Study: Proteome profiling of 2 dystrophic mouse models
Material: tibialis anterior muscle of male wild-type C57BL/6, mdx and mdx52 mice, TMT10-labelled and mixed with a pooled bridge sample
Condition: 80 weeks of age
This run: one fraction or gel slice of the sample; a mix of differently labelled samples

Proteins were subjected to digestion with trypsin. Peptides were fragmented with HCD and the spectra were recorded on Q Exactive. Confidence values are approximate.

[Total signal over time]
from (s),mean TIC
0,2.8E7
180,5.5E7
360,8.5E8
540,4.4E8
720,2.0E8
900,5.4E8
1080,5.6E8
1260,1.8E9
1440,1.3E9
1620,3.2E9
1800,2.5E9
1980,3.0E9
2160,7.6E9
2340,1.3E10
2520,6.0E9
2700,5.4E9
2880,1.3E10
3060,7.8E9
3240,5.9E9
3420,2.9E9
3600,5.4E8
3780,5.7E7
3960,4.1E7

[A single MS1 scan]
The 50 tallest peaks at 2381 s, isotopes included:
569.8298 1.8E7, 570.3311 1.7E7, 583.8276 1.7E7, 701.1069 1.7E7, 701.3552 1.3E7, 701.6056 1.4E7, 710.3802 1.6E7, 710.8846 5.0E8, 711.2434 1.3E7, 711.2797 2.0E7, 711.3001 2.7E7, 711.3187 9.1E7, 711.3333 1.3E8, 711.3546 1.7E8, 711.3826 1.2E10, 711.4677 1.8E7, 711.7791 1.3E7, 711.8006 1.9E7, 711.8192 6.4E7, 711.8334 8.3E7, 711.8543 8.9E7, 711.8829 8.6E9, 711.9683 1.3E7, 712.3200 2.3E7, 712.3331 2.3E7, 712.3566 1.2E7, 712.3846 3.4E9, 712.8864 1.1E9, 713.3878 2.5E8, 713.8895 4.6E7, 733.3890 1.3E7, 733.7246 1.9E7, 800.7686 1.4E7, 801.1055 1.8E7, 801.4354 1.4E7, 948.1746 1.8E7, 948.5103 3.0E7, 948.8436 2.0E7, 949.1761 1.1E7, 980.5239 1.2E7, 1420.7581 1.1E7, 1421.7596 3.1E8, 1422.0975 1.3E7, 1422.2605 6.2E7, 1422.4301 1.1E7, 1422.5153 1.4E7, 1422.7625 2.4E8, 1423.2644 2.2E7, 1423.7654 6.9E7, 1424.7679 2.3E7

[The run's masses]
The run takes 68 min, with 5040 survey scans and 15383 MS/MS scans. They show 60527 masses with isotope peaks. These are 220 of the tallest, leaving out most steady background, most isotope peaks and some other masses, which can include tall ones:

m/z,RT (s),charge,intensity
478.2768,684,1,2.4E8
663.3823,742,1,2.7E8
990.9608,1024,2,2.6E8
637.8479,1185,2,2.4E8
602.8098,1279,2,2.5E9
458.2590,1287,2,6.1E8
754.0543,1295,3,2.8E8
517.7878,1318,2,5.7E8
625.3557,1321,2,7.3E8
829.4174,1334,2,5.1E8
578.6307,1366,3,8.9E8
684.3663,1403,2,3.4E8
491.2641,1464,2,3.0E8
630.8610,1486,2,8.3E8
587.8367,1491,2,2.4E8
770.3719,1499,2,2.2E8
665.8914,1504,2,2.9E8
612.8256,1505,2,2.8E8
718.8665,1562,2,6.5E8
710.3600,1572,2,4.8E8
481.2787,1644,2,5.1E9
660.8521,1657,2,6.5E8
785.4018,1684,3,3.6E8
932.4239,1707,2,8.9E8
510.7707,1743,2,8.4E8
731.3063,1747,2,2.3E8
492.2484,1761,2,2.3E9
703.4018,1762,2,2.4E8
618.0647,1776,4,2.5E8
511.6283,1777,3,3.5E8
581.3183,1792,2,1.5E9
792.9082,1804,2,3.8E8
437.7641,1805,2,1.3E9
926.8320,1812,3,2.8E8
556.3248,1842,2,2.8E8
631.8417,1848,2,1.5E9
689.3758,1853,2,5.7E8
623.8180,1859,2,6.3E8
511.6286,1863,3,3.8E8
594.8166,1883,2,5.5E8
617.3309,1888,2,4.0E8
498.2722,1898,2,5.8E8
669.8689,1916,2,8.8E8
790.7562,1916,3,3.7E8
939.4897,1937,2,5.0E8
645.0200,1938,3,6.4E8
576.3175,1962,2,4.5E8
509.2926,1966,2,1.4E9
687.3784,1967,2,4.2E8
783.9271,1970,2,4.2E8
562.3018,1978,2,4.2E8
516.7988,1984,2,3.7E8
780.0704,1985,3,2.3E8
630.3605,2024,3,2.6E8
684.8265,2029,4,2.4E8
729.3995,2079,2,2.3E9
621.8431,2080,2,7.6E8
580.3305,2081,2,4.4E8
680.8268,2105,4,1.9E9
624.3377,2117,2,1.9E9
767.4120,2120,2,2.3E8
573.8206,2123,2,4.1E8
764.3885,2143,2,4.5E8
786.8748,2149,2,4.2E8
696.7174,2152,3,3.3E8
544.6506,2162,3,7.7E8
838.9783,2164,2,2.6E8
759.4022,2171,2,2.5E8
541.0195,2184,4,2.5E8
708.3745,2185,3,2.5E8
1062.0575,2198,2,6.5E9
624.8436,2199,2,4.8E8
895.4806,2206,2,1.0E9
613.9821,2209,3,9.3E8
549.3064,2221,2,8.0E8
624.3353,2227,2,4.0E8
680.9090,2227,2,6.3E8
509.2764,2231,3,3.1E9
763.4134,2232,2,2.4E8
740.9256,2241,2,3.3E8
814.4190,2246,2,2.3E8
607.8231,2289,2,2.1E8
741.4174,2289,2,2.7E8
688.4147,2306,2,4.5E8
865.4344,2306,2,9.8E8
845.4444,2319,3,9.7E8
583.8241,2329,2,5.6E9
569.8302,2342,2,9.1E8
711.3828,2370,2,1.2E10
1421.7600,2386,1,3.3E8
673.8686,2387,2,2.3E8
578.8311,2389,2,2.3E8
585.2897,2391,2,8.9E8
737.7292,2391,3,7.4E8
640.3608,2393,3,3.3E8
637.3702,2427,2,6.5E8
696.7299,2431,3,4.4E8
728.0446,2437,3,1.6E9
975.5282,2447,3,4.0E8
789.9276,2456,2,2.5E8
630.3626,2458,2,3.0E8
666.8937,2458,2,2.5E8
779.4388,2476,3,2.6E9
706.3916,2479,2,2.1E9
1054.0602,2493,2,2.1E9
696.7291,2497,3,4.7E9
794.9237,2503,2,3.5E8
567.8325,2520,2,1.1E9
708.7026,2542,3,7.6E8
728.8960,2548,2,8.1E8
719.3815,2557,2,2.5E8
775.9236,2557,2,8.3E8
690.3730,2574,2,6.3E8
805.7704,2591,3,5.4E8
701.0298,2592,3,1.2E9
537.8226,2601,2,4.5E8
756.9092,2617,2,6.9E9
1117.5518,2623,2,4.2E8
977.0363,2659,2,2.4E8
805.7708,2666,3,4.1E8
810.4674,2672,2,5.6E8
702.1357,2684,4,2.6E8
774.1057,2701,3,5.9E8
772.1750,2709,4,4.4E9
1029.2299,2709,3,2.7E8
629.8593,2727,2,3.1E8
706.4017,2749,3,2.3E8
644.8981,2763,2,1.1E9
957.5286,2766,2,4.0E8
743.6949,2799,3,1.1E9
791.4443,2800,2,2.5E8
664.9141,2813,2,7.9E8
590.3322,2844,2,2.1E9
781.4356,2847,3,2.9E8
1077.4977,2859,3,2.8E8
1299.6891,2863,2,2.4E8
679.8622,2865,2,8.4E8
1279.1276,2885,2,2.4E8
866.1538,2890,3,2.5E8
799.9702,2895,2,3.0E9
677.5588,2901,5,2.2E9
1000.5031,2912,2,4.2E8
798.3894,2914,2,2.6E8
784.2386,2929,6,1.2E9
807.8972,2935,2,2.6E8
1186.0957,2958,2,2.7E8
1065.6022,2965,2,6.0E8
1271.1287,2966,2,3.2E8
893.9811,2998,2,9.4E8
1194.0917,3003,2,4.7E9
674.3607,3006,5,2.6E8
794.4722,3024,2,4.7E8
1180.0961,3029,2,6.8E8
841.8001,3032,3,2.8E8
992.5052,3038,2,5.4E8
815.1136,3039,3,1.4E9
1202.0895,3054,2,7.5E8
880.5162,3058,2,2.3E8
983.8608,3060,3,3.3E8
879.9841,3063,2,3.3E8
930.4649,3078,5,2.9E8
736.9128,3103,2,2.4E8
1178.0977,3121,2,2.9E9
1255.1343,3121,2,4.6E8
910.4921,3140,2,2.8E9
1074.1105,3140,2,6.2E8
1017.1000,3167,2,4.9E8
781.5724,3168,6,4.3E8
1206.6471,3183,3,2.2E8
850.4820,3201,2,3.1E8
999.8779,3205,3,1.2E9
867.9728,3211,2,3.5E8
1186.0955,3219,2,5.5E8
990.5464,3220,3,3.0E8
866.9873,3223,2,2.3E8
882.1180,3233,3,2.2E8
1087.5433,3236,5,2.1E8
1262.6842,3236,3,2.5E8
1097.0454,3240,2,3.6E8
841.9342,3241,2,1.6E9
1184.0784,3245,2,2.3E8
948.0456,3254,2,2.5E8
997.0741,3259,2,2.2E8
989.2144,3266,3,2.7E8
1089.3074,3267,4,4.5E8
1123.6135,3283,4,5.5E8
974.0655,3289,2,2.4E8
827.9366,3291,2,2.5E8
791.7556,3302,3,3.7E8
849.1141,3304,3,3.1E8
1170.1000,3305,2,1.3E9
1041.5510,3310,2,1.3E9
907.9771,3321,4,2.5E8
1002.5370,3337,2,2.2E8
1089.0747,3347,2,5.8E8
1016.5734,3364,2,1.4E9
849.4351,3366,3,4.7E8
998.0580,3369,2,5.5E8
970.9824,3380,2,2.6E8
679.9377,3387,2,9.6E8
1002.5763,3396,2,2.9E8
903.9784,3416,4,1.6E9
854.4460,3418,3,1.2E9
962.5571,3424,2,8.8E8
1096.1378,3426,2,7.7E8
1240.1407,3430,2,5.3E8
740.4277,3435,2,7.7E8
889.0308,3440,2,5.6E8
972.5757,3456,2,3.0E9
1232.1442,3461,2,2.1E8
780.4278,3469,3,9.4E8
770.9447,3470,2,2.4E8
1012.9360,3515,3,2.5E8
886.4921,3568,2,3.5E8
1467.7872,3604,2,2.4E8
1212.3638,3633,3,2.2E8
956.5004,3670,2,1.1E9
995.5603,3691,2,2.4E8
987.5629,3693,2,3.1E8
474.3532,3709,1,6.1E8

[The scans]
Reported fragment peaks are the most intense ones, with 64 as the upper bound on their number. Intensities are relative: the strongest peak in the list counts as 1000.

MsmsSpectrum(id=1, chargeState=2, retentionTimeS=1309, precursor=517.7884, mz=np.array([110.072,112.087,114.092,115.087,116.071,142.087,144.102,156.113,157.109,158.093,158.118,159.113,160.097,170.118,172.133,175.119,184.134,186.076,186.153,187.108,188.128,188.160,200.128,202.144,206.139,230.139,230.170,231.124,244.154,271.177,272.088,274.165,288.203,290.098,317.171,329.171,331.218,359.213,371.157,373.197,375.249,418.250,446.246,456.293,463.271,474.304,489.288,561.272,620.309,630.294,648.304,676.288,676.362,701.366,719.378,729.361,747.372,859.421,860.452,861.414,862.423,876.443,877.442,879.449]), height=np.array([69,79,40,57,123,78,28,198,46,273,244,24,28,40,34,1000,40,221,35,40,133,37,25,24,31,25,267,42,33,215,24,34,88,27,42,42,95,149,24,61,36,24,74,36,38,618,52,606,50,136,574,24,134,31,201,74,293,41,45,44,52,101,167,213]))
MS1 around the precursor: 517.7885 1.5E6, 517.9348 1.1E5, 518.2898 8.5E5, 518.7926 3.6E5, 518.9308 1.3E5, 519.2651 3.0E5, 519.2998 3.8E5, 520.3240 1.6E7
Best candidate: [+229.1629]-ESDSVLR (prob. 99%)
From: Aspartate aminotransferase, cytoplasmic (Got1, P05201)
Fragment assignments: 175.119: y1 | 474.304: y4 | 561.272: b3 | 648.304: b4 | 747.372: b5 | 158.093: y1-NH3 | 230.170: cleaved tag | 271.177: y2-NH3 | 719.378: a5 | 359.213: b1 | 630.294: b4-H2O | 676.362: y6 | 331.218: a1 | 288.203: y2 | 112.087: immonium R-NH3 | 729.361: b5-H2O | 446.246: b2 | 620.309: a4 | 157.109: y1-H2O | 860.452: b6 | 187.108: int. SV | 456.293: y4-H2O | 290.098: int. SDS | 418.250: a2 | 159.113: int. SV-CO | 272.088: int. SDS-H2O

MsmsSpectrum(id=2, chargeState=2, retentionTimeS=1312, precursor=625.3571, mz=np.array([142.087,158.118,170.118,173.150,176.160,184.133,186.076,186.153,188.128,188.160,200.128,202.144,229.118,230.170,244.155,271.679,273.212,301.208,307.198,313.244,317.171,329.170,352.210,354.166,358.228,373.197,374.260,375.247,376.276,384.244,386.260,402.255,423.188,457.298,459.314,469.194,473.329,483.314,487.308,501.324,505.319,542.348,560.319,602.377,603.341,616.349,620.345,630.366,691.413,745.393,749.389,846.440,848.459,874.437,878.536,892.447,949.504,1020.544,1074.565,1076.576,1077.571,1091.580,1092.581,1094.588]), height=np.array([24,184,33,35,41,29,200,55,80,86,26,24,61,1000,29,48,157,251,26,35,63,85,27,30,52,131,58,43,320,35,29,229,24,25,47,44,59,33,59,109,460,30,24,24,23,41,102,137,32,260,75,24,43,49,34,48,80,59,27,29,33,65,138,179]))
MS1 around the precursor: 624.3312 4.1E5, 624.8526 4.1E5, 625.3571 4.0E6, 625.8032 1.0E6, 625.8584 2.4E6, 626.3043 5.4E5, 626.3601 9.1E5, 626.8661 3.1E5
Best candidate: [+229.1629]-ATVEDEK[+229.1629] (prob. 99%)
From: Heat shock cognate 71 kDa protein (Hspa8, P63017)
Fragment assignments: 230.170: cleaved tag | 505.319: y2 | 376.276: y1 | 745.393: b5 | 301.208: b1 | 402.255: b2 | 273.212: a1 | 630.366: b4 | 501.324: b3 | 620.345: y3 | 949.504: y6 | 749.389: y4 | 229.118: int. VE | 473.329: a3 | 487.308: y2-H2O | 374.260: a2 | 874.437: b6 | 848.459: y5 | 616.349: precursor-H2O²⁺ | 384.244: b2-H2O | 483.314: b3-H2O | 846.440: a6

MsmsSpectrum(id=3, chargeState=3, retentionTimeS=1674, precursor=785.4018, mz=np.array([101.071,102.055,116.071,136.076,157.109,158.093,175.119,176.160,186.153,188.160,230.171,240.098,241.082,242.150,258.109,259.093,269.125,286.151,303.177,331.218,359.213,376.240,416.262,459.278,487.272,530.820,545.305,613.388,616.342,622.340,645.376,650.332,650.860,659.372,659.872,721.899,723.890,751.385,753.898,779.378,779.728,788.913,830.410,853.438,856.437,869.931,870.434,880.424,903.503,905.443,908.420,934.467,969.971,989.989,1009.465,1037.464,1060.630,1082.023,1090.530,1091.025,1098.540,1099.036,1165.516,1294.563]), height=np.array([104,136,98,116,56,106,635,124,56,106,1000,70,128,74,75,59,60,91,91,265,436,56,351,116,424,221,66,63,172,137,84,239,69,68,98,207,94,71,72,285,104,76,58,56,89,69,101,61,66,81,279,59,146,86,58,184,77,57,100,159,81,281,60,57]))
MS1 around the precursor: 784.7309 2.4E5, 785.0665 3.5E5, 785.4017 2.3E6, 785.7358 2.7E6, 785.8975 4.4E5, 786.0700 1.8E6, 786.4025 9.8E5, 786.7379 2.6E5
Best candidate: [+229.1629]-EQYEEEQESK[+229.1629]AELQR (prob. 99%)
From: Myosin-2 (Myh2, G3UW82)
Fragment assignments: 230.171: cleaved tag | 175.119: y1 | 359.213: b1 | 487.272: b2 | 416.262: y3 | 779.378: b4 | 908.420: b5 | 331.218: a1 | 650.332: b3 | 530.820: y7²⁺ | 1037.464: b6 | 616.342: y5 | 969.971: b12²⁺ | 622.340: a3 | 102.055: immonium E | 241.082: int. EE-H2O | 459.278: a2 | 136.076: immonium Y | 158.093: y1-NH3 | 779.728: precursor-NH3³⁺ | 101.071: immonium Q | 870.434: b10²⁺+i | 659.872: y9²⁺+i | 723.890: y10²⁺ | 286.151: y2-NH3 | 303.177: y2 | 989.989: y14-NH3²⁺ | 645.376: int. ESK[+229.1629]A | 905.443: b11²⁺ | 1060.630: y7 | 258.109: int. EQ | 242.150: int. LQ | 751.385: a4 | 240.098: int. EQ-H2O | 869.931: b10²⁺ | 650.860: y9-NH3²⁺ | 659.372: y9²⁺ | 545.305: y4 | 880.424: a5 | 1165.516: b7 | 934.467: y13²⁺ | 259.093: int. EE | 1009.465: a6 | 1294.563: b8 | 1082.023: b14-NH3²⁺ | 157.109: y1-H2O

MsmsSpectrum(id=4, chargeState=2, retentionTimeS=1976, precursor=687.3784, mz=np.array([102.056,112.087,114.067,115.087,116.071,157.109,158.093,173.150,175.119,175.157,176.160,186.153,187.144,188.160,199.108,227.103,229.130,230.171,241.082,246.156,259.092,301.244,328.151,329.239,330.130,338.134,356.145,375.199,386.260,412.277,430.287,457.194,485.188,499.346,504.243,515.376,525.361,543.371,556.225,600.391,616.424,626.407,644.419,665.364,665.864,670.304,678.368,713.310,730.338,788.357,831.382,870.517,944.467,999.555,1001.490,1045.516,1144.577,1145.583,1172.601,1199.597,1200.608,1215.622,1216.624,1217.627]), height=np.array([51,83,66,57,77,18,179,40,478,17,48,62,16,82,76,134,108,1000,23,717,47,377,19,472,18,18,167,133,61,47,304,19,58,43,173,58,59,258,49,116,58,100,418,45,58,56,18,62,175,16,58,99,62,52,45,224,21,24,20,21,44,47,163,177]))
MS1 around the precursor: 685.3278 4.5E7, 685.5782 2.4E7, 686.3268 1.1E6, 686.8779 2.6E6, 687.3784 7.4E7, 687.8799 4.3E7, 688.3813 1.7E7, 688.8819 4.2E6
Best candidate: [+229.1629]-VTLTPEEEAR (prob. 99%)
From: L-lactate dehydrogenase A chain (Ldha, P06151)
Fragment assignments: 230.171: cleaved tag | 246.156: y2 | 175.119: y1 | 329.239: b1 | 644.419: b4 | 301.244: a1 | 430.287: b2 | 543.371: b3 | 1045.516: y9 | 158.093: y1-NH3 | 730.338: y6 | 504.243: y4 | 356.145: int. PEE | 227.103: int. PE | 375.199: y3 | 229.130: y2-NH3 | 626.407: b4-H2O | 870.517: b6 | 112.087: immonium R-NH3 | 199.108: int. TP | 713.310: y6-NH3 | 944.467: y8 | 525.361: b3-H2O | 831.382: y7 | 485.188: int. PEEE | 515.376: a3 | 616.424: a4 | 999.555: b7 | 102.056: immonium E | 556.225: int. PEEEA | 412.277: b2-H2O | 259.092: int. EE | 241.082: int. EE-H2O | 328.151: int. TPE | 457.194: int. TPEE | 678.368: precursor-H2O²⁺ | 157.109: y1-H2O | 338.134: int. PEE-H2O | 330.130: int. EEA

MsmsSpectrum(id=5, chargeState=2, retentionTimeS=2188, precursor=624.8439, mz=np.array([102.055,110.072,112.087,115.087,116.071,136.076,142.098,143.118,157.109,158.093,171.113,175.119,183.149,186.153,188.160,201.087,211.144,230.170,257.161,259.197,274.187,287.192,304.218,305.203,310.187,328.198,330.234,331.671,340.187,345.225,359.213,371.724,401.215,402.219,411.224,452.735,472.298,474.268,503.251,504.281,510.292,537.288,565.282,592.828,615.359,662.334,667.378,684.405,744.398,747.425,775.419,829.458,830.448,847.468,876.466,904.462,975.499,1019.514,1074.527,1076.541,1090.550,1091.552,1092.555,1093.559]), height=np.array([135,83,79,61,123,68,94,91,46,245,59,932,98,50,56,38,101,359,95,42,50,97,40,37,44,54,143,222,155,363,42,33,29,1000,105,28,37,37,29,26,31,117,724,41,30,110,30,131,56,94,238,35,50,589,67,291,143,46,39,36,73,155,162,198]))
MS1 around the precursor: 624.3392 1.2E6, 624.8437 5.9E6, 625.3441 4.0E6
Best candidate: [+229.1629]-GDYPLEAVR (prob. 99%)
From: Pyruvate kinase PKM (Pkm, P52480)
Fragment assignments: 402.219: b2 | 175.119: y1 | 565.282: b3 | 847.468: y7 | 345.225: y3 | 230.170: cleaved tag | 904.462: b6 | 158.093: y1-NH3 | 775.419: b5 | 340.187: int. PLE | 975.499: b7 | 102.055: immonium E | 684.405: y6 | 537.288: a3 | 662.334: b4 | 411.224: int. PLEA | 211.144: int. PL | 183.149: int. PL-CO | 287.192: b1 | 257.161: y2-NH3 | 747.425: a5 | 143.118: int. AV-CO | 112.087: immonium R-NH3 | 136.076: immonium Y | 876.466: a6 | 171.113: int. AV | 328.198: y3-NH3 | 274.187: y2 | 830.448: y7-NH3 | 157.109: y1-H2O | 259.197: a1 | 201.087: int. EA | 474.268: y4 | 829.458: y7-H2O | 510.292: int. PLEAV | 667.378: y6-NH3 | 503.251: int. YPLE

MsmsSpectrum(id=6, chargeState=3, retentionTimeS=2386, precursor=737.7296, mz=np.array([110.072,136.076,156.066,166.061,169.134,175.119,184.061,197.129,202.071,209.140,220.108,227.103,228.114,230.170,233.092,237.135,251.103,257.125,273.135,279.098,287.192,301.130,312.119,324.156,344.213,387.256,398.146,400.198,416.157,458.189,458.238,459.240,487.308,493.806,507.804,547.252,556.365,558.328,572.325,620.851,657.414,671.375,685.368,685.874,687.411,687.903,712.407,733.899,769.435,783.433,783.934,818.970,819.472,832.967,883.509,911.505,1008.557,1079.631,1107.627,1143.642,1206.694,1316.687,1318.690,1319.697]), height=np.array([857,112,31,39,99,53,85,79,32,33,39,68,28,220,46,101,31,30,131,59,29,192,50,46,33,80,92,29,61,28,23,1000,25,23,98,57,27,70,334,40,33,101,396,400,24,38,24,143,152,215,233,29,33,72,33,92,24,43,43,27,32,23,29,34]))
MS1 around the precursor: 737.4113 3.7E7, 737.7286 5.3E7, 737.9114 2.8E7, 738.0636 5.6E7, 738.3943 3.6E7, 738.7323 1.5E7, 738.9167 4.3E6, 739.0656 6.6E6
Best candidate: [+229.1629]-GGDPTK[+229.1629]EPEPVVHYDI (prob. 99%)
From: NADH dehydrogenase [ubiquinone] 1 beta subcomplex subunit 8, mitochondrial (Ndufb8, Q9D6J5)
Fragment assignments: 459.240: b3 | 110.072: immonium H | 685.874: b9²⁺+i | 685.368: b9²⁺ | 572.325: b7²⁺ | 783.934: b11²⁺+i | 230.170: cleaved tag | 783.433: b11²⁺ | 301.130: int. HY | 733.899: b10²⁺ | 273.135: int. HY-CO | 136.076: immonium Y | 237.135: int. VH | 169.134: int. PV-CO | 507.804: b6²⁺ | 911.505: int. PTK[+229.1629]EPE | 197.129: int. PV | 832.967: b12²⁺ | 227.103: int. EP | 416.157: int. HYD | 279.098: int. YD | 547.252: y4 | 324.156: int. PEP | 620.851: b8²⁺ | 344.213: b2 | 209.140: int. VH-CO | 251.103: int. YD-CO | 400.198: int. VHY | 287.192: b1 | 1143.642: b7 | 556.365: int. PTK[+229.1629] | 487.308: int. K[+229.1629]E

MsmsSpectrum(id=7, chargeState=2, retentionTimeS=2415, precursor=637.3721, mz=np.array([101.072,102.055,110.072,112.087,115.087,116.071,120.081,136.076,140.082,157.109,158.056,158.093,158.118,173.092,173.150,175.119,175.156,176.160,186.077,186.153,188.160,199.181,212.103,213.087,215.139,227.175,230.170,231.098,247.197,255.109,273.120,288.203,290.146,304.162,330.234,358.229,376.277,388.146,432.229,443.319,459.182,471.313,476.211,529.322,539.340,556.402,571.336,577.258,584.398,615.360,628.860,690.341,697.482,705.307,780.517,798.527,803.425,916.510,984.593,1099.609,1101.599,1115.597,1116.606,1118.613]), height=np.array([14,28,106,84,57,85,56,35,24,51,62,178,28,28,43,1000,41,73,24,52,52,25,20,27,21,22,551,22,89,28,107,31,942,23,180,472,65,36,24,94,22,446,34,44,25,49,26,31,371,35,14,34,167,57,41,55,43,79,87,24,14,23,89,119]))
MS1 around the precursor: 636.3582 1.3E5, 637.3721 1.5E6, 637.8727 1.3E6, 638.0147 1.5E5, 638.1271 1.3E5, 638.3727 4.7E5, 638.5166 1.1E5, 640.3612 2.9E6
Best candidate: [+229.1629]-QLLLTADDR (prob. 99%)
From: Fructose-bisphosphate aldolase A (Aldoa, P05064)
Fragment assignments: 175.119: y1 | 290.146: y2 | 230.170: cleaved tag | 358.229: b1 | 471.313: b2 | 584.398: b3 | 330.234: a1 | 158.093: y1-NH3 | 697.482: b4 | 273.120: y2-NH3 | 443.319: a2 | 984.593: b7 | 112.087: immonium R-NH3 | 916.510: y8 | 798.527: b5 | 157.109: y1-H2O | 556.402: a3 | 803.425: y7 | 780.517: b5-H2O | 388.146: y3-NH3 | 690.341: y6 | 476.211: y4 | 577.258: y5 | 173.092: int. TA | 199.181: int. LL-CO | 227.175: int. LL | 459.182: y4-NH3 | 215.139: int. LT | 628.860: precursor-NH3²⁺ | 101.072: immonium Q

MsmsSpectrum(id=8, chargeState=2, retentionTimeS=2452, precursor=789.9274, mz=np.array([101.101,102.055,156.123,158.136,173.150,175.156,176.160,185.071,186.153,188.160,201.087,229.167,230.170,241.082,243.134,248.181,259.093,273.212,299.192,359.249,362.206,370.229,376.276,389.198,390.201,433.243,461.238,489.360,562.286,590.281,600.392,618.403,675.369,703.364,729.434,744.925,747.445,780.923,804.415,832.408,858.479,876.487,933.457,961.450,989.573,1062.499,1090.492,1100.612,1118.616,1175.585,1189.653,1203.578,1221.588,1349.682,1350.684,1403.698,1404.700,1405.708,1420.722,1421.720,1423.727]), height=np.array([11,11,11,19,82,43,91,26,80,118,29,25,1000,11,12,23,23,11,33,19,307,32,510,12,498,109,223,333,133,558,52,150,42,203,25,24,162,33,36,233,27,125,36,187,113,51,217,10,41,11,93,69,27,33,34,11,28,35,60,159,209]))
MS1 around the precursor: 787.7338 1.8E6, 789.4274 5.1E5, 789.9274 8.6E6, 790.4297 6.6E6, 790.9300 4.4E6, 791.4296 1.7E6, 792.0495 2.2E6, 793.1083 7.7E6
Best candidate: [+229.1629]-C[+57.0215]AELEEELK[+229.1629] (prob. 99%)
From: Tropomyosin alpha-1 chain (Tpm1, P58771)
Fragment assignments: 230.170: cleaved tag | 590.281: b3 | 376.276: y1 | 390.201: b1 | 489.360: y2 | 362.206: a1 | 832.408: b5 | 461.238: b2 | 1090.492: b7 | 703.364: b4 | 961.450: b6 | 747.445: y4 | 618.403: y3 | 562.286: a3 | 876.487: y5 | 989.573: y6 | 433.243: a2 | 1189.653: y8 | 1203.578: b8 | 600.392: y3-H2O | 1062.499: a7 | 675.369: a4 | 1118.616: y7 | 933.457: a6 | 804.415: a5 | 780.923: precursor-H2O²⁺ | 201.087: int. AE | 858.479: y5-H2O | 729.434: y4-H2O | 259.093: int. EE | 359.249: y1-NH3 | 243.134: int. EL | 241.082: int. EE-H2O | 102.055: immonium E | 1175.585: a8 | 1100.612: y7-H2O

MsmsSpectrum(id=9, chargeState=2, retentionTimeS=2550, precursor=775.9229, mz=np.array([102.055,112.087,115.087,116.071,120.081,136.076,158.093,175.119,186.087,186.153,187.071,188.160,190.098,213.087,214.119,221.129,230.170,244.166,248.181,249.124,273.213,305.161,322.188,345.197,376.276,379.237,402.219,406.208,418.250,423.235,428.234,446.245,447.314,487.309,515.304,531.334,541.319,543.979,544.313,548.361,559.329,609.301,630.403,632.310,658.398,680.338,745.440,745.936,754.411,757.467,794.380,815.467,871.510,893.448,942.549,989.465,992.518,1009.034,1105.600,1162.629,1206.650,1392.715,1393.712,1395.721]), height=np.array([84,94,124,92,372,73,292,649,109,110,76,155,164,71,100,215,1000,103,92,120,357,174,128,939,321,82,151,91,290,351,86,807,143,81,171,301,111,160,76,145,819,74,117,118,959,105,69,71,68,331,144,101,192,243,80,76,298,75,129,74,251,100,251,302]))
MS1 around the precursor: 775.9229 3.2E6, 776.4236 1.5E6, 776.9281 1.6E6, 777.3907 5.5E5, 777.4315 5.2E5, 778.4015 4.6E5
Best candidate: [+229.1629]-DTIVVNAGETFR (prob. 99%)
From: Titin (Ttn, A2ASS6)
Fragment assignments: 230.170: cleaved tag | 658.398: b4 | 345.197: b1 | 559.329: b3 | 446.245: b2 | 175.119: y1 | 120.081: immonium F | 423.235: y3 | 757.467: b5 | 531.334: a3 | 992.518: y9 | 158.093: y1-NH3 | 418.250: a2 | 1206.650: y11 | 893.448: y8 | 221.129: int. TF-CO | 871.510: b6 | 305.161: y2-NH3 | 794.380: y7 | 1105.600: y10 | 322.188: y2 | 249.124: int. TF | 630.403: a4 | 541.319: b3-H2O | 186.087: int. NA | 680.338: y6 | 214.119: int. VN | 112.087: immonium R-NH3 | 406.208: y3-NH3 | 428.234: b2-H2O | 102.055: immonium E | 942.549: b7 | 187.071: int. GE | 609.301: y5

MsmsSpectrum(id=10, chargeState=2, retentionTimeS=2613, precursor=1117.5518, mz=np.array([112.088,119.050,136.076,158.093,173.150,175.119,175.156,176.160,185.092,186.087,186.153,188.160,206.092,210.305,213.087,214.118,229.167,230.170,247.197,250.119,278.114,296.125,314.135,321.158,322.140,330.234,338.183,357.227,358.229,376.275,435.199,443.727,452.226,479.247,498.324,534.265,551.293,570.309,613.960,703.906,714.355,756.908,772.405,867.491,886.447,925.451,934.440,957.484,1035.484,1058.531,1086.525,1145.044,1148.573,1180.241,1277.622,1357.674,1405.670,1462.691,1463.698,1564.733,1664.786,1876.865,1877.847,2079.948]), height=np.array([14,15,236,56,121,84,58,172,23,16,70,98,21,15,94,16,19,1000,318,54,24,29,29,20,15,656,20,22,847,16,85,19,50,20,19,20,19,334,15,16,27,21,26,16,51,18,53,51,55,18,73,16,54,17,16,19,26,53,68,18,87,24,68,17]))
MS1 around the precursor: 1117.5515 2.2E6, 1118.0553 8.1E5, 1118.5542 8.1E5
Best candidate: [+229.1629]-QPDTTGGAEITGYYVNYR (prob. 99%)
From: Myomesin-1 (Myom1, Q62234)
Fragment assignments: 230.170: cleaved tag | 358.229: b1 | 330.234: a1 | 570.309: b3 | 136.076: immonium Y | 213.087: int. PD | 1664.786: y15 | 435.199: y3-NH3 | 175.119: y1 | 1086.525: b9 | 1463.698: y13+i | 158.093: y1-NH3 | 1035.484: y8 | 1148.573: y9 | 250.119: int. NY-CO | 1462.691: y13 | 934.440: y7 | 957.484: b8 | 886.447: b7 | 452.226: y3 | 296.125: int. PDT-H2O | 314.135: int. PDT | 714.355: y5 | 772.405: b5 | 1405.670: y12 | 1876.865: y17 | 278.114: int. NY | 185.092: int. PD-CO | 338.183: y2 | 534.265: y4-NH3 | 321.158: y2-NH3 | 1357.674: b12 | 551.293: y4 | 1058.531: a9 | 1277.622: y10 | 214.118: int. VN | 186.087: int. GGA | 322.140: int. TGY | 112.088: immonium R-NH3

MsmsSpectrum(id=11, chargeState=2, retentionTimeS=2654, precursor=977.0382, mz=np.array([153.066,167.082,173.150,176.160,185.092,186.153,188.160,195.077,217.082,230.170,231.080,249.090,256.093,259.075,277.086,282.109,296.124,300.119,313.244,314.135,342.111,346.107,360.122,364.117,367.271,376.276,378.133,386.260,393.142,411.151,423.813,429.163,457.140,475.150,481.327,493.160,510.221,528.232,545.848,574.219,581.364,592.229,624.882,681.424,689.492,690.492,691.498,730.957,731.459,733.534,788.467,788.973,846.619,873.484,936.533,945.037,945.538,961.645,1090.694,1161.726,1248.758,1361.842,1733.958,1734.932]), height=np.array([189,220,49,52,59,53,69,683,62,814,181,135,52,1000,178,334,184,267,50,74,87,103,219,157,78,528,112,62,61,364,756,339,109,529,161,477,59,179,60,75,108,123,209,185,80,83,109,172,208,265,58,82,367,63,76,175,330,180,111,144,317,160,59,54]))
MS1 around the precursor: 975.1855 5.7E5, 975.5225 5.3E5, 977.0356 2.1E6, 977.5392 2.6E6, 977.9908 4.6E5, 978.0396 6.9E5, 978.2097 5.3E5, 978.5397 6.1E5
Best candidate: [+42.0106]-SM[+15.9949]TDVLSAEDIK[+229.1629]K[+229.1629] (prob. 99%)
From: Parvalbumin alpha (Pvalb, P32848)
Fragment assignments: 259.075: b2-H2O | 230.170: cleaved tag | 475.150: b4-H2O | 376.276: y1 | 493.160: b4 | 846.619: y3 | 429.163: b4-CH4SO | 945.538: precursor-CH4SO²⁺+i | 1248.758: y7 | 733.534: y2 | 360.122: b3-H2O | 624.882: y7²⁺ | 731.459: y9²⁺+i | 681.424: y8²⁺ | 961.645: y4 | 528.232: b5-CH4SO | 277.086: b2 | 945.037: precursor-CH4SO²⁺ | 730.957: y9²⁺ | 1361.842: y8 | 364.117: int. M[+15.9949]TD | 1161.726: y6 | 249.090: a2 | 592.229: b5 | 378.133: b3 | 1090.694: y5 | 581.364: y6²⁺ | 346.107: int. M[+15.9949]TD-H2O | 788.973: y10²⁺+i | 574.219: b5-H2O | 314.135: b3-CH4SO | 217.082: int. TD | 788.467: y10²⁺

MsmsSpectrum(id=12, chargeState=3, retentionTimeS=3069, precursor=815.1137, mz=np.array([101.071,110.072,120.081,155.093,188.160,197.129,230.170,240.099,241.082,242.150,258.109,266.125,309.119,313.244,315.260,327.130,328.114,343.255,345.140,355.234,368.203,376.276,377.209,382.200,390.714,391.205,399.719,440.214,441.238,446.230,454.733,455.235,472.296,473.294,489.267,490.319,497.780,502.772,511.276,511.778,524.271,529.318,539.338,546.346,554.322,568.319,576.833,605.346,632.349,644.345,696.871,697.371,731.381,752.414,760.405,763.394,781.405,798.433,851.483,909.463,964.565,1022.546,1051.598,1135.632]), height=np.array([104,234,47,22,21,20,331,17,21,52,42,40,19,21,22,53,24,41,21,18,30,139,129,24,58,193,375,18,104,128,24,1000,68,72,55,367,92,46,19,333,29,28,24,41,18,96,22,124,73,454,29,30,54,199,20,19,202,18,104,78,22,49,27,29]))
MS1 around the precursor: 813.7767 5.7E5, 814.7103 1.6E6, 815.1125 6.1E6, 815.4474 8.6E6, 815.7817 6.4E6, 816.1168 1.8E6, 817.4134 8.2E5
Best candidate: [+229.1629]-LEGDHQLLQESLVFDNK[+229.1629] (prob. 99%)
From: Alpha-actinin-3 (Actn3, O88990)
Fragment assignments: 455.235: b6²⁺ | 644.345: b4 | 490.319: y2 | 511.778: b7²⁺ | 230.170: cleaved tag | 110.072: immonium H | 781.405: b5 | 752.414: y4 | 391.205: b5²⁺ | 376.276: y1 | 446.230: b6-H2O²⁺ | 605.346: y3 | 101.071: immonium Q | 851.483: y5 | 568.319: b8²⁺ | 909.463: b6 | 632.349: b9²⁺ | 473.294: y2-NH3 | 472.296: b2 | 731.381: b11-H2O²⁺ | 327.130: int. QES-H2O | 242.150: int. QL | 1022.546: b7 | 120.081: immonium F | 502.772: b7-H2O²⁺ | 258.109: int. QE | 343.255: b1 | 266.125: int. HQ | 697.371: b10²⁺+i | 1135.632: b8 | 696.871: b10²⁺ | 529.318: b3 | 1051.598: y7 | 382.200: b5-H2O²⁺ | 315.260: a1 | 964.565: y6 | 345.140: int. QES | 763.394: b5-H2O | 355.234: int. QLL | 240.099: int. QE-H2O

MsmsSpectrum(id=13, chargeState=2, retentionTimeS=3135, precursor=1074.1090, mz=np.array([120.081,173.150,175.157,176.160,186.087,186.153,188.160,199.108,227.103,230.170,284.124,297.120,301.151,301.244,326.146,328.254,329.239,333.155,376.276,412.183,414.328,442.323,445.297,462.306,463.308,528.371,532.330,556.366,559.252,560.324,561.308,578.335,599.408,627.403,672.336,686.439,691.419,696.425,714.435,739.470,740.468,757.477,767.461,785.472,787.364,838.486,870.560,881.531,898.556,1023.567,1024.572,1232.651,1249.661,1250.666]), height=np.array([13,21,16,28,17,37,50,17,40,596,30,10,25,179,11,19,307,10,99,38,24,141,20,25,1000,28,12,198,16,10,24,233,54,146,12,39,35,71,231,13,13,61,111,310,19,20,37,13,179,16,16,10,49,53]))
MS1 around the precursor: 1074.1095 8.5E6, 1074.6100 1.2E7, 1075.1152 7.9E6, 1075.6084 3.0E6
Best candidate: [+229.1629]-VLNASAIPEGQFIDSK[+229.1629] (prob. 99%)
From: Myosin-4 (Myh4, Q5SX39) (or a close relative)
Fragment assignments: 463.308: y2 | 230.170: cleaved tag | 785.472: b6 | 329.239: b1 | 578.335: y3 | 714.435: b5 | 556.366: b3 | 301.244: a1 | 898.556: b7 | 627.403: b4 | 442.323: b2 | 767.461: b6-H2O | 376.276: y1 | 696.425: b5-H2O | 757.477: a6 | 599.408: a4 | 1250.666: y9+i | 1249.661: y9 | 227.103: int. PE | 686.439: a5 | 412.183: int. PEGQ | 870.560: a7 | 691.419: y4 | 284.124: int. PEG | 528.371: a3 | 414.328: a2 | 561.308: y3-NH3 | 838.486: y5 | 445.297: y2-H2O | 186.087: int. NA | 199.108: int. PE-CO | 559.252: int. PEGQF | 1024.572: y7+i | 1023.567: y7 | 881.531: b7-NH3 | 120.081: immonium F | 672.336: int. PEGQFI | 333.155: int. GQF | 560.324: y3-H2O

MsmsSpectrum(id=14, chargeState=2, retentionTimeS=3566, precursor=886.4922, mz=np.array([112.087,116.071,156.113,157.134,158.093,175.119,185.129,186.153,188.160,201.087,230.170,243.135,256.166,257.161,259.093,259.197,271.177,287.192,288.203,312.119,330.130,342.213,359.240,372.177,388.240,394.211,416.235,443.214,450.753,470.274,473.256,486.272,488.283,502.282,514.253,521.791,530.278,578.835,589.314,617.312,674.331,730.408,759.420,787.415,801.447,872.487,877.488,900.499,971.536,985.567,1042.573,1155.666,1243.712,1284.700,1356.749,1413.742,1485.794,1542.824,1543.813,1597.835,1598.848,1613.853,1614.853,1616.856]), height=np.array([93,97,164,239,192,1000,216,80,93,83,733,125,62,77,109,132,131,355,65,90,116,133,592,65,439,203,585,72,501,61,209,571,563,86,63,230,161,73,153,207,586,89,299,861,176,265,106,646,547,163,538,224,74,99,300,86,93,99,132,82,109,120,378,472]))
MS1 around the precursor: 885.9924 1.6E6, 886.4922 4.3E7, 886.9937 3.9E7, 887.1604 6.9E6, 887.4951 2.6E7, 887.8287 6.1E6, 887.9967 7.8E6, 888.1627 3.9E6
Best candidate: [+229.1629]-GEGGSGLLAAIEEAIR (prob. 99%)
From: Ryanodine receptor 1 (Ryr1, E9PZQ0)
Fragment assignments: 175.119: y1 | 787.415: b7 | 230.170: cleaved tag | 900.499: b8 | 359.240: y3 | 674.331: b6 | 416.235: b2 | 488.283: y4 | 971.536: b9 | 1042.573: b10 | 388.240: a2 | 287.192: b1 | 1356.749: y14 | 759.420: a7 | 872.487: y8 | 157.134: int. LA-CO | 1155.666: b11 | 185.129: int. LA | 473.256: b3 | 617.312: b5 | 158.093: y1-NH3 | 801.447: y7 | 985.567: y9 | 530.278: b4 | 589.314: a5 | 342.213: y3-NH3 | 259.197: a1 | 271.177: y2-NH3 | 243.135: int. IE | 330.130: int. EEA | 259.093: int. EE | 877.488: precursor-H2O²⁺ | 1284.700: b12 | 1485.794: y15 | 112.087: immonium R-NH3 | 312.119: int. EEA-H2O | 730.408: y6 | 1413.742: b13 | 502.282: a4 | 201.087: int. EA | 443.214: int. AIEE | 288.203: y2 | 372.177: int. IEE | 256.166: int. LAA | 470.274: y4-H2O

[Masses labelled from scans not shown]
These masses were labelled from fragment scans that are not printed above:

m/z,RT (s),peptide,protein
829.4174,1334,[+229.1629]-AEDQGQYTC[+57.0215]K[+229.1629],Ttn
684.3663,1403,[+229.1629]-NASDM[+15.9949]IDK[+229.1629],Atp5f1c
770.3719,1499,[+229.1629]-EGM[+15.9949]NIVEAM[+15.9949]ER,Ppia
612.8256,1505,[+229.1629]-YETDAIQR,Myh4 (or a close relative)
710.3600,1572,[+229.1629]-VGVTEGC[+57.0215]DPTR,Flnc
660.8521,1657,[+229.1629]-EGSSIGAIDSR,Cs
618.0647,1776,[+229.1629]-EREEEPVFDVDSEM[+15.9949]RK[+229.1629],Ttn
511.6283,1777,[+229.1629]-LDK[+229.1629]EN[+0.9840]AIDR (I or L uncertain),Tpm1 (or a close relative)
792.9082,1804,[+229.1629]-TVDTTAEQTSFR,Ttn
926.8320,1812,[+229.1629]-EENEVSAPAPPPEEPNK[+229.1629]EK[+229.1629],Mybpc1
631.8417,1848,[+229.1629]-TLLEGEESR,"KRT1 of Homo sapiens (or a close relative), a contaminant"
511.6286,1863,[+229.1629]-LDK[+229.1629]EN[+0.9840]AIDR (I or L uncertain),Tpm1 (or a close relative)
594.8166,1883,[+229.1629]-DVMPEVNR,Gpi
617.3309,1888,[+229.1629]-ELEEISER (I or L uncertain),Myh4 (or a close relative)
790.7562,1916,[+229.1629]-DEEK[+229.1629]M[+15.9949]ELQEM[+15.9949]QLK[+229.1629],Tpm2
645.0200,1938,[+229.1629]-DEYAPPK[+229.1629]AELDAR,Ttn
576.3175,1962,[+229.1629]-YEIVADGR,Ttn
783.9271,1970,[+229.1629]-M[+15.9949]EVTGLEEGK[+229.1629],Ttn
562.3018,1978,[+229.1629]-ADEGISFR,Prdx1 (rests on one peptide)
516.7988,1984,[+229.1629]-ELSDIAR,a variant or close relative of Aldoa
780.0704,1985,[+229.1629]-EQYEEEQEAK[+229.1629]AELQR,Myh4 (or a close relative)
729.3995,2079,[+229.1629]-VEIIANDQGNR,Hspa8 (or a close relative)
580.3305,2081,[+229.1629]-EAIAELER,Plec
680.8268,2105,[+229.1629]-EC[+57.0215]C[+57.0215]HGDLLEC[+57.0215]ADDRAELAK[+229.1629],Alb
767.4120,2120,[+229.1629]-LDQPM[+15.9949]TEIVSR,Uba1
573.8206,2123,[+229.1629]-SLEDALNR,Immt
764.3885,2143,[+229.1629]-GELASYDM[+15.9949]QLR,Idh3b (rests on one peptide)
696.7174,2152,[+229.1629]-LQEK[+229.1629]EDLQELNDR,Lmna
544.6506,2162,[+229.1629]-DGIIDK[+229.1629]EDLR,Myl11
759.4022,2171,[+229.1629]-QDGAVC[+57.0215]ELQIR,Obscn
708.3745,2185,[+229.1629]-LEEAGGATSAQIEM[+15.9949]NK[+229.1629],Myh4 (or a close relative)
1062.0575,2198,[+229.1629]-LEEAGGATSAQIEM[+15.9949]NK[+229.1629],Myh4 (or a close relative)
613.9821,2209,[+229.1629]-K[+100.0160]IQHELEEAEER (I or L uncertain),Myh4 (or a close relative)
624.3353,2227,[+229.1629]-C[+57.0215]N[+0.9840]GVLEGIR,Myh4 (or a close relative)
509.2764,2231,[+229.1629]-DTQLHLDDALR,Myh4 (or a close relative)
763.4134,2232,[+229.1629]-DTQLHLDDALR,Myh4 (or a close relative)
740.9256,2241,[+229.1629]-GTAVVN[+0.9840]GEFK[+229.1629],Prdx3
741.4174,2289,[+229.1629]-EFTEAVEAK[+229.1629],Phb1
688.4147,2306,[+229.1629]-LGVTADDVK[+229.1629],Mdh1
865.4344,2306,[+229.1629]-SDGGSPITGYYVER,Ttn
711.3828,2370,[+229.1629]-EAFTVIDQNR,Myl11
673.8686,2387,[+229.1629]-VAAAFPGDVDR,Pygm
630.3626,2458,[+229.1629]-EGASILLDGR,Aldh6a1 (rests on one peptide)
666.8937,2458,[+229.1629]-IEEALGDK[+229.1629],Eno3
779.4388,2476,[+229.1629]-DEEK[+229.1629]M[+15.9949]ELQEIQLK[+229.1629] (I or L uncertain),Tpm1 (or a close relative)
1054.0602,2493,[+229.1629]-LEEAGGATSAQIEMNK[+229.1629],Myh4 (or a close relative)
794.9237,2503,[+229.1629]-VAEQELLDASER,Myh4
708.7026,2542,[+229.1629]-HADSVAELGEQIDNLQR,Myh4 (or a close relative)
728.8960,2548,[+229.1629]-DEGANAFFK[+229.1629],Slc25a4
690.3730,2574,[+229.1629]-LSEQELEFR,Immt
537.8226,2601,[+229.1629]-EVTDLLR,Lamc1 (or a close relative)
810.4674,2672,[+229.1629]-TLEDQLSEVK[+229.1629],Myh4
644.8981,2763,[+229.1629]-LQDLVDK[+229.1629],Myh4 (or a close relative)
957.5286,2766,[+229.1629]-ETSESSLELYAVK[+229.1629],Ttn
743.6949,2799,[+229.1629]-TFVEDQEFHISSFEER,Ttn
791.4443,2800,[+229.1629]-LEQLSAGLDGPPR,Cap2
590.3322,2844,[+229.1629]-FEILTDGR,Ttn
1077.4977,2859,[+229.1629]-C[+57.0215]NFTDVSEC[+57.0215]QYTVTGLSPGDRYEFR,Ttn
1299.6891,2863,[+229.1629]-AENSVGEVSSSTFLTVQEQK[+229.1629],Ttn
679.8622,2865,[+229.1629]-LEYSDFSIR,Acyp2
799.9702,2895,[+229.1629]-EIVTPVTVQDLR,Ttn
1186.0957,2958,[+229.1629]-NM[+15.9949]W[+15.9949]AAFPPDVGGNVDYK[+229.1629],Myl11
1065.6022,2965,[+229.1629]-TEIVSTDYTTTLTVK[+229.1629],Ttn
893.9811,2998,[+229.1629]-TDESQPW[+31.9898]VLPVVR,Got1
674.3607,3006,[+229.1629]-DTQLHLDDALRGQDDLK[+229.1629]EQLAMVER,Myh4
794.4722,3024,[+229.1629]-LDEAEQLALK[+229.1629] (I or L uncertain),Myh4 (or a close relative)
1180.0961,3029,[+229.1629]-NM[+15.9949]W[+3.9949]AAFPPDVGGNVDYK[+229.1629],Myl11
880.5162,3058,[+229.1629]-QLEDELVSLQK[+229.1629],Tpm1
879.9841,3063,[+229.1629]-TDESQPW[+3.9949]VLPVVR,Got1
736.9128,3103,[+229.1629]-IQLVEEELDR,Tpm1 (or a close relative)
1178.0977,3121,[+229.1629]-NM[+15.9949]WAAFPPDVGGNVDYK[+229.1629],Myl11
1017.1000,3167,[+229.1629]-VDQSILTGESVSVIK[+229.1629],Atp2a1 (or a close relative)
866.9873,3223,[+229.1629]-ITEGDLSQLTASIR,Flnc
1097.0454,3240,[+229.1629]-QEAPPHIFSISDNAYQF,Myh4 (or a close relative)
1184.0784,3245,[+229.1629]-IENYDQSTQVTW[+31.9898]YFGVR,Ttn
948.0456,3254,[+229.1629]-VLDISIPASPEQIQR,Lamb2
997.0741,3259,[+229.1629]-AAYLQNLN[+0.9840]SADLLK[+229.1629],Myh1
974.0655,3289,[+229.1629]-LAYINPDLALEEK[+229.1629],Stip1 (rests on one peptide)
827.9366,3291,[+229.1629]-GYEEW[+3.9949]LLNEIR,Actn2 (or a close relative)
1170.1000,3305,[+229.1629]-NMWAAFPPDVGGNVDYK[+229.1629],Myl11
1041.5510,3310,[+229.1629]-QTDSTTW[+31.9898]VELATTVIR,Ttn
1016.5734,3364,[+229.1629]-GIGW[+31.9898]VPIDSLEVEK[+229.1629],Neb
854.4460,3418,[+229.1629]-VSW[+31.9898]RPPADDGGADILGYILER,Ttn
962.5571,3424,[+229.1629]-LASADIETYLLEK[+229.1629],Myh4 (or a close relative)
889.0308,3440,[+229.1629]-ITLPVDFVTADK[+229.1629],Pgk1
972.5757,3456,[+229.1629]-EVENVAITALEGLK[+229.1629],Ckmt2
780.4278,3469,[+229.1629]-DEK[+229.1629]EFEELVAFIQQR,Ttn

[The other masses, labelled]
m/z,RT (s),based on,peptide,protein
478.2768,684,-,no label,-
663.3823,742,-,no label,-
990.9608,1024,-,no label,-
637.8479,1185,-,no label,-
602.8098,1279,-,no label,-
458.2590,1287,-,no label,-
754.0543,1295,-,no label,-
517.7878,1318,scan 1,[+229.1629]-ESDSVLR,Got1
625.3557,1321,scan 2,[+229.1629]-ATVEDEK[+229.1629],Hspa8
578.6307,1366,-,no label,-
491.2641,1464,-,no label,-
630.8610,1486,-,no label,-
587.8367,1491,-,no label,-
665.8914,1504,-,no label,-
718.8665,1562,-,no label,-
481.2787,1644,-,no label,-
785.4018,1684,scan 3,[+229.1629]-EQYEEEQESK[+229.1629]AELQR,Myh2
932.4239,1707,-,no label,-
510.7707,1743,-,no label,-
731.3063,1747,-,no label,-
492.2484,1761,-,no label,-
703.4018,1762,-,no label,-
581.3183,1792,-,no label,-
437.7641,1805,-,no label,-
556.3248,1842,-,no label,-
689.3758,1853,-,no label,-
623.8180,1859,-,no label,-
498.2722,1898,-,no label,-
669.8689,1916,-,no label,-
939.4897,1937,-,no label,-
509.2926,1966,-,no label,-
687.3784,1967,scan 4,[+229.1629]-VTLTPEEEAR,Ldha
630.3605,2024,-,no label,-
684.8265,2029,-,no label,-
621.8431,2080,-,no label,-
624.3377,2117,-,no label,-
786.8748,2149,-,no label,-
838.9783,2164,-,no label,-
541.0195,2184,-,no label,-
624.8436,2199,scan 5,[+229.1629]-GDYPLEAVR,Pkm
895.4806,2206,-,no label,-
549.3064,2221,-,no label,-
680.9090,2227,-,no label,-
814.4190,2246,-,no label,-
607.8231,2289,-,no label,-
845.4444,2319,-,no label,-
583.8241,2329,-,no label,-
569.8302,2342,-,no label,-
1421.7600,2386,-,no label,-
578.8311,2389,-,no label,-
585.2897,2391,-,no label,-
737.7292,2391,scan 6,[+229.1629]-GGDPTK[+229.1629]EPEPVVHYDI,Ndufb8
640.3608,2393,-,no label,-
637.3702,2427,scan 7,[+229.1629]-QLLLTADDR,Aldoa
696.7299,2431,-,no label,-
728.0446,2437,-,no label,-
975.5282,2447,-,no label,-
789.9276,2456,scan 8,[+229.1629]-C[+57.0215]AELEEELK[+229.1629],Tpm1
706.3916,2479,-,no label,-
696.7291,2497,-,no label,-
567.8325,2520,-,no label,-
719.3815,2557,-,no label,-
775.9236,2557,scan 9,[+229.1629]-DTIVVNAGETFR,Ttn
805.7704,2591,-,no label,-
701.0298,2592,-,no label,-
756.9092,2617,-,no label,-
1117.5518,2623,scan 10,[+229.1629]-QPDTTGGAEITGYYVNYR,Myom1
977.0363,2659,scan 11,[+42.0106]-SM[+15.9949]TDVLSAEDIK[+229.1629]K[+229.1629],Pvalb
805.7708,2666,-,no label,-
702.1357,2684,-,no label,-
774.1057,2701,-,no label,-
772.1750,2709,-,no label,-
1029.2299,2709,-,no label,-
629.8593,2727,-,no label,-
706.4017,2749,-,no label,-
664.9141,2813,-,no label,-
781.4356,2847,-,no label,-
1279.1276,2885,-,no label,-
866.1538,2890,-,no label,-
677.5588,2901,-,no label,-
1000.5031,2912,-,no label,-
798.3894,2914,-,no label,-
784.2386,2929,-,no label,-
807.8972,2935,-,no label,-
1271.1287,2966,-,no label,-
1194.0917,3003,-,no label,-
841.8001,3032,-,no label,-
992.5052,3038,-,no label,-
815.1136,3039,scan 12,[+229.1629]-LEGDHQLLQESLVFDNK[+229.1629],Actn3
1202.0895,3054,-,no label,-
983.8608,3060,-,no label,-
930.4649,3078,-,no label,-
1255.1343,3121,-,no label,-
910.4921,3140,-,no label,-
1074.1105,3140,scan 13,[+229.1629]-VLNASAIPEGQFIDSK[+229.1629],Myh4 (or a close relative)
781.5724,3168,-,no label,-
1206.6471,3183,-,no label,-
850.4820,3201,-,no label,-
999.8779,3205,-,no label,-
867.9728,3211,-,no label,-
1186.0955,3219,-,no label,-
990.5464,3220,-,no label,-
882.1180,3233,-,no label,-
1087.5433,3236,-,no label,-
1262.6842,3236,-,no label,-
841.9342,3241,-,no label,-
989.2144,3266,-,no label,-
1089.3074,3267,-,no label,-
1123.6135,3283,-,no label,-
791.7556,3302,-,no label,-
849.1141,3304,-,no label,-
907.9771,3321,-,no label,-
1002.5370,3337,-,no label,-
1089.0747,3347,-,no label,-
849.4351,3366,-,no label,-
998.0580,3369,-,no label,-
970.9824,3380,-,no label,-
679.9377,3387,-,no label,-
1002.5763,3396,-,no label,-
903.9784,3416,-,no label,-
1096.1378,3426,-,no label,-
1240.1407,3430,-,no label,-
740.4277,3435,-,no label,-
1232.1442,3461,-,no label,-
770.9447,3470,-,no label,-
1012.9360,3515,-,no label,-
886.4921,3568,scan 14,[+229.1629]-GEGGSGLLAAIEEAIR,Ryr1
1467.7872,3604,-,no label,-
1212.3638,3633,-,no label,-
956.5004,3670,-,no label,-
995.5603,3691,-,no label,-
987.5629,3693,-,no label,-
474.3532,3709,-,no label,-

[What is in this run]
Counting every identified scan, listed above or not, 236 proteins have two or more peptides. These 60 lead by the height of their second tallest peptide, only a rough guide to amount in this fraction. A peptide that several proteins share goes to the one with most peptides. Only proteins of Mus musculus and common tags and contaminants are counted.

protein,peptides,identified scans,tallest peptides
"Myosin-4 (Myh4, Q5SX39)",95,201,6.5E9 3.1E9 1.1E9
"Myosin regulatory light chain 11 (Myl11, P97457)",14,65,1.2E10 2.9E9 7.7E8
"Titin (Ttn, A2ASS6)",194,254,3.0E9 2.1E9 1.3E9
"Actin, alpha skeletal muscle (Acta1, P68134)",13,25,1.4E9 1.1E9 8.4E8
"Heat shock cognate 71 kDa protein (Hspa8, P63017)",4,8,2.3E9 7.3E8 9.6E6
"Aspartate aminotransferase, cytoplasmic (Got1, P05201)",4,8,9.4E8 5.7E8 2.4E7
"Fructose-bisphosphate aldolase A (Aldoa, P05064)",6,8,6.5E8 4.9E8 3.7E8
"MICOS complex subunit Mic60 (Immt, Q8CAQ8)",2,2,6.3E8 4.1E8
"Tropomyosin alpha-1 chain (Tpm1, P58771)",23,43,2.6E9 3.8E8 3.2E8
"Creatine kinase M-type (Ckm, P07310)",12,18,4.0E8 2.5E8 9.5E7
"Alpha-actinin-2 (Actn2, Q9JI91)",8,18,5.5E8 2.5E8 1.6E8
"Filamin-C (Flnc, Q8VHX6)",6,7,4.8E8 2.3E8 3.9E7
"Sarcoplasmic/endoplasmic reticulum calcium ATPase 1 (Atp2a1, Q8R429)",18,28,4.9E8 1.8E8 8.3E7
"Prohibitin 1 (Phb1, P67778)",2,2,2.7E8 1.8E8
"Nebulin (Neb, A0A571BF58)",36,43,1.4E9 1.7E8 1.1E8
"Ryanodine receptor 1 (Ryr1, E9PZQ0)",12,19,3.5E8 1.7E8 2.2E7
"Pyruvate kinase PKM (Pkm, P52480)",8,10,4.8E8 1.7E8 4.8E7
"Elongation factor 2 (Eef2, P58252)",4,7,1.7E8 1.6E8 1.4E7
"Plectin (Plec, Q9QXS1)",26,28,4.4E8 1.5E8 1.0E8
"Myomesin-1 (Myom1, Q62234)",14,21,4.2E8 1.4E8 6.8E7
"Prelamin-A/C (Lmna, P48678)",4,6,3.3E8 1.4E8 5.0E7
"Troponin C, skeletal muscle (Tnnc2, P20801)",6,9,1.5E8 1.3E8 7.5E7
"Albumin (Alb, P07724)",12,19,1.9E9 1.2E8 1.1E7
"Tropomyosin beta chain (Tpm2, P58774)",9,15,3.7E8 1.2E8 3.6E7
"Alpha-actinin-3 (Actn3, O88990)",22,31,1.4E9 1.1E8 8.7E7
"Thioredoxin-dependent peroxide reductase, mitochondrial (Prdx3, P20108)",4,4,3.3E8 9.7E7 8.0E6
"AHNAK nucleoprotein (Ahnak, E9Q616)",12,14,1.4E8 8.9E7 7.6E7
"Myosin-1 (Myh1, Q5SX40)",17,22,2.2E8 8.1E7 2.4E7
"Adenylyl cyclase-associated protein 2 (Cap2, Q9CYT6)",2,3,2.5E8 8.1E7
"Glycogen phosphorylase, muscle form (Pygm, Q9WUB3)",13,22,2.3E8 7.9E7 5.2E7
"Myosin-binding protein C, slow-type (Mybpc1, Q6P6L5)",9,9,2.8E8 6.7E7 2.6E7
"Dystrophin (Dmd, P11531)",4,4,9.0E7 6.6E7 3.2E7
"ATP synthase F(1) complex subunit alpha, mitochondrial (Atp5f1a, Q03265)",8,10,3.7E8 6.5E7 2.3E7
"Propionyl-CoA carboxylase beta chain, mitochondrial (Pccb, Q99MN9)",3,3,1.1E8 6.2E7 2.4E6
"Beta-enolase (Eno3, P21550)",9,11,2.5E8 6.0E7 5.1E7
"Troponin I, fast skeletal muscle (Tnni2, P13412)",4,7,1.4E8 5.6E7 1.2E7
"Laminin subunit beta-2 (Lamb2, Q61292)",2,3,2.5E8 5.5E7
"Telethonin (Tcap, O70548)",2,3,8.2E7 5.5E7
"Cytoplasmic dynein 1 heavy chain 1 (Dync1h1, Q9JHU4)",7,9,5.3E7 4.9E7 1.4E7
"ADP/ATP translocase 1 (Slc25a4, P48962)",2,4,8.1E8 4.7E7
"Dysferlin (Dysf, Q9ESD7)",2,2,9.7E7 4.5E7
"Myosin light chain 1/3, skeletal muscle isoform (Myl1, P05977)",6,9,5.1E7 4.3E7 3.2E7
"Myosin-binding protein C, fast-type (Mybpc2, Q5XKE0)",13,17,7.5E7 4.2E7 3.8E7
"Aconitate hydratase, mitochondrial (Aco2, Q99KI0)",9,11,6.6E7 4.1E7 2.6E7
"Clathrin heavy chain 1 (Cltc, Q68FD5)",2,3,1.2E8 3.9E7
"Parvalbumin alpha (Pvalb, P32848)",5,6,2.4E8 3.8E7 3.6E7
"Obscurin (Obscn, A2AAJ9)",5,5,2.5E8 3.6E7 8.2E6
"Carboxylesterase 1C (Ces1c, P23953)",2,3,5.6E7 3.6E7
"Trans-1,2-dihydrobenzene-1,2-diol dehydrogenase (Dhdh, Q9DBB8)",2,2,3.8E7 3.6E7
"Annexin A1 (Anxa1, P10107)",2,3,1.3E8 3.2E7
"Spectrin beta chain, erythrocytic (Sptb, P15508)",3,4,3.3E7 3.1E7 1.3E7
"Keratin, type II cytoskeletal 1 (KRT1, P04264, Homo sapiens), a common contaminant",7,8,1.5E9 3.0E7 9.1E6
"Myc box-dependent-interacting protein 1 (Bin1, O08539)",4,5,3.1E7 2.8E7 4.1E6
"Desmin (Des, P31001)",6,7,5.2E7 2.4E7 1.3E7
"Alpha-soluble NSF attachment protein (Napa, Q9DB05)",2,2,4.7E7 2.4E7
"Calsequestrin-1 (Casq1, O09165)",5,7,7.4E7 2.3E7 1.7E7
"Myosin regulatory light chain 12B (Myl12b, Q3THE2) (or a close relative)",2,3,3.8E7 2.3E7
"Long-chain-fatty-acid--CoA ligase 1 (Acsl1, P41216)",2,2,2.4E7 2.3E7
"Troponin T, fast skeletal muscle (Tnnt3, Q9QZ47)",4,7,1.7E8 2.2E7 1.4E7
"ATP synthase F(1) complex subunit gamma, mitochondrial (Atp5f1c, Q91VR2)",3,4,3.4E8 2.2E7 2.9E6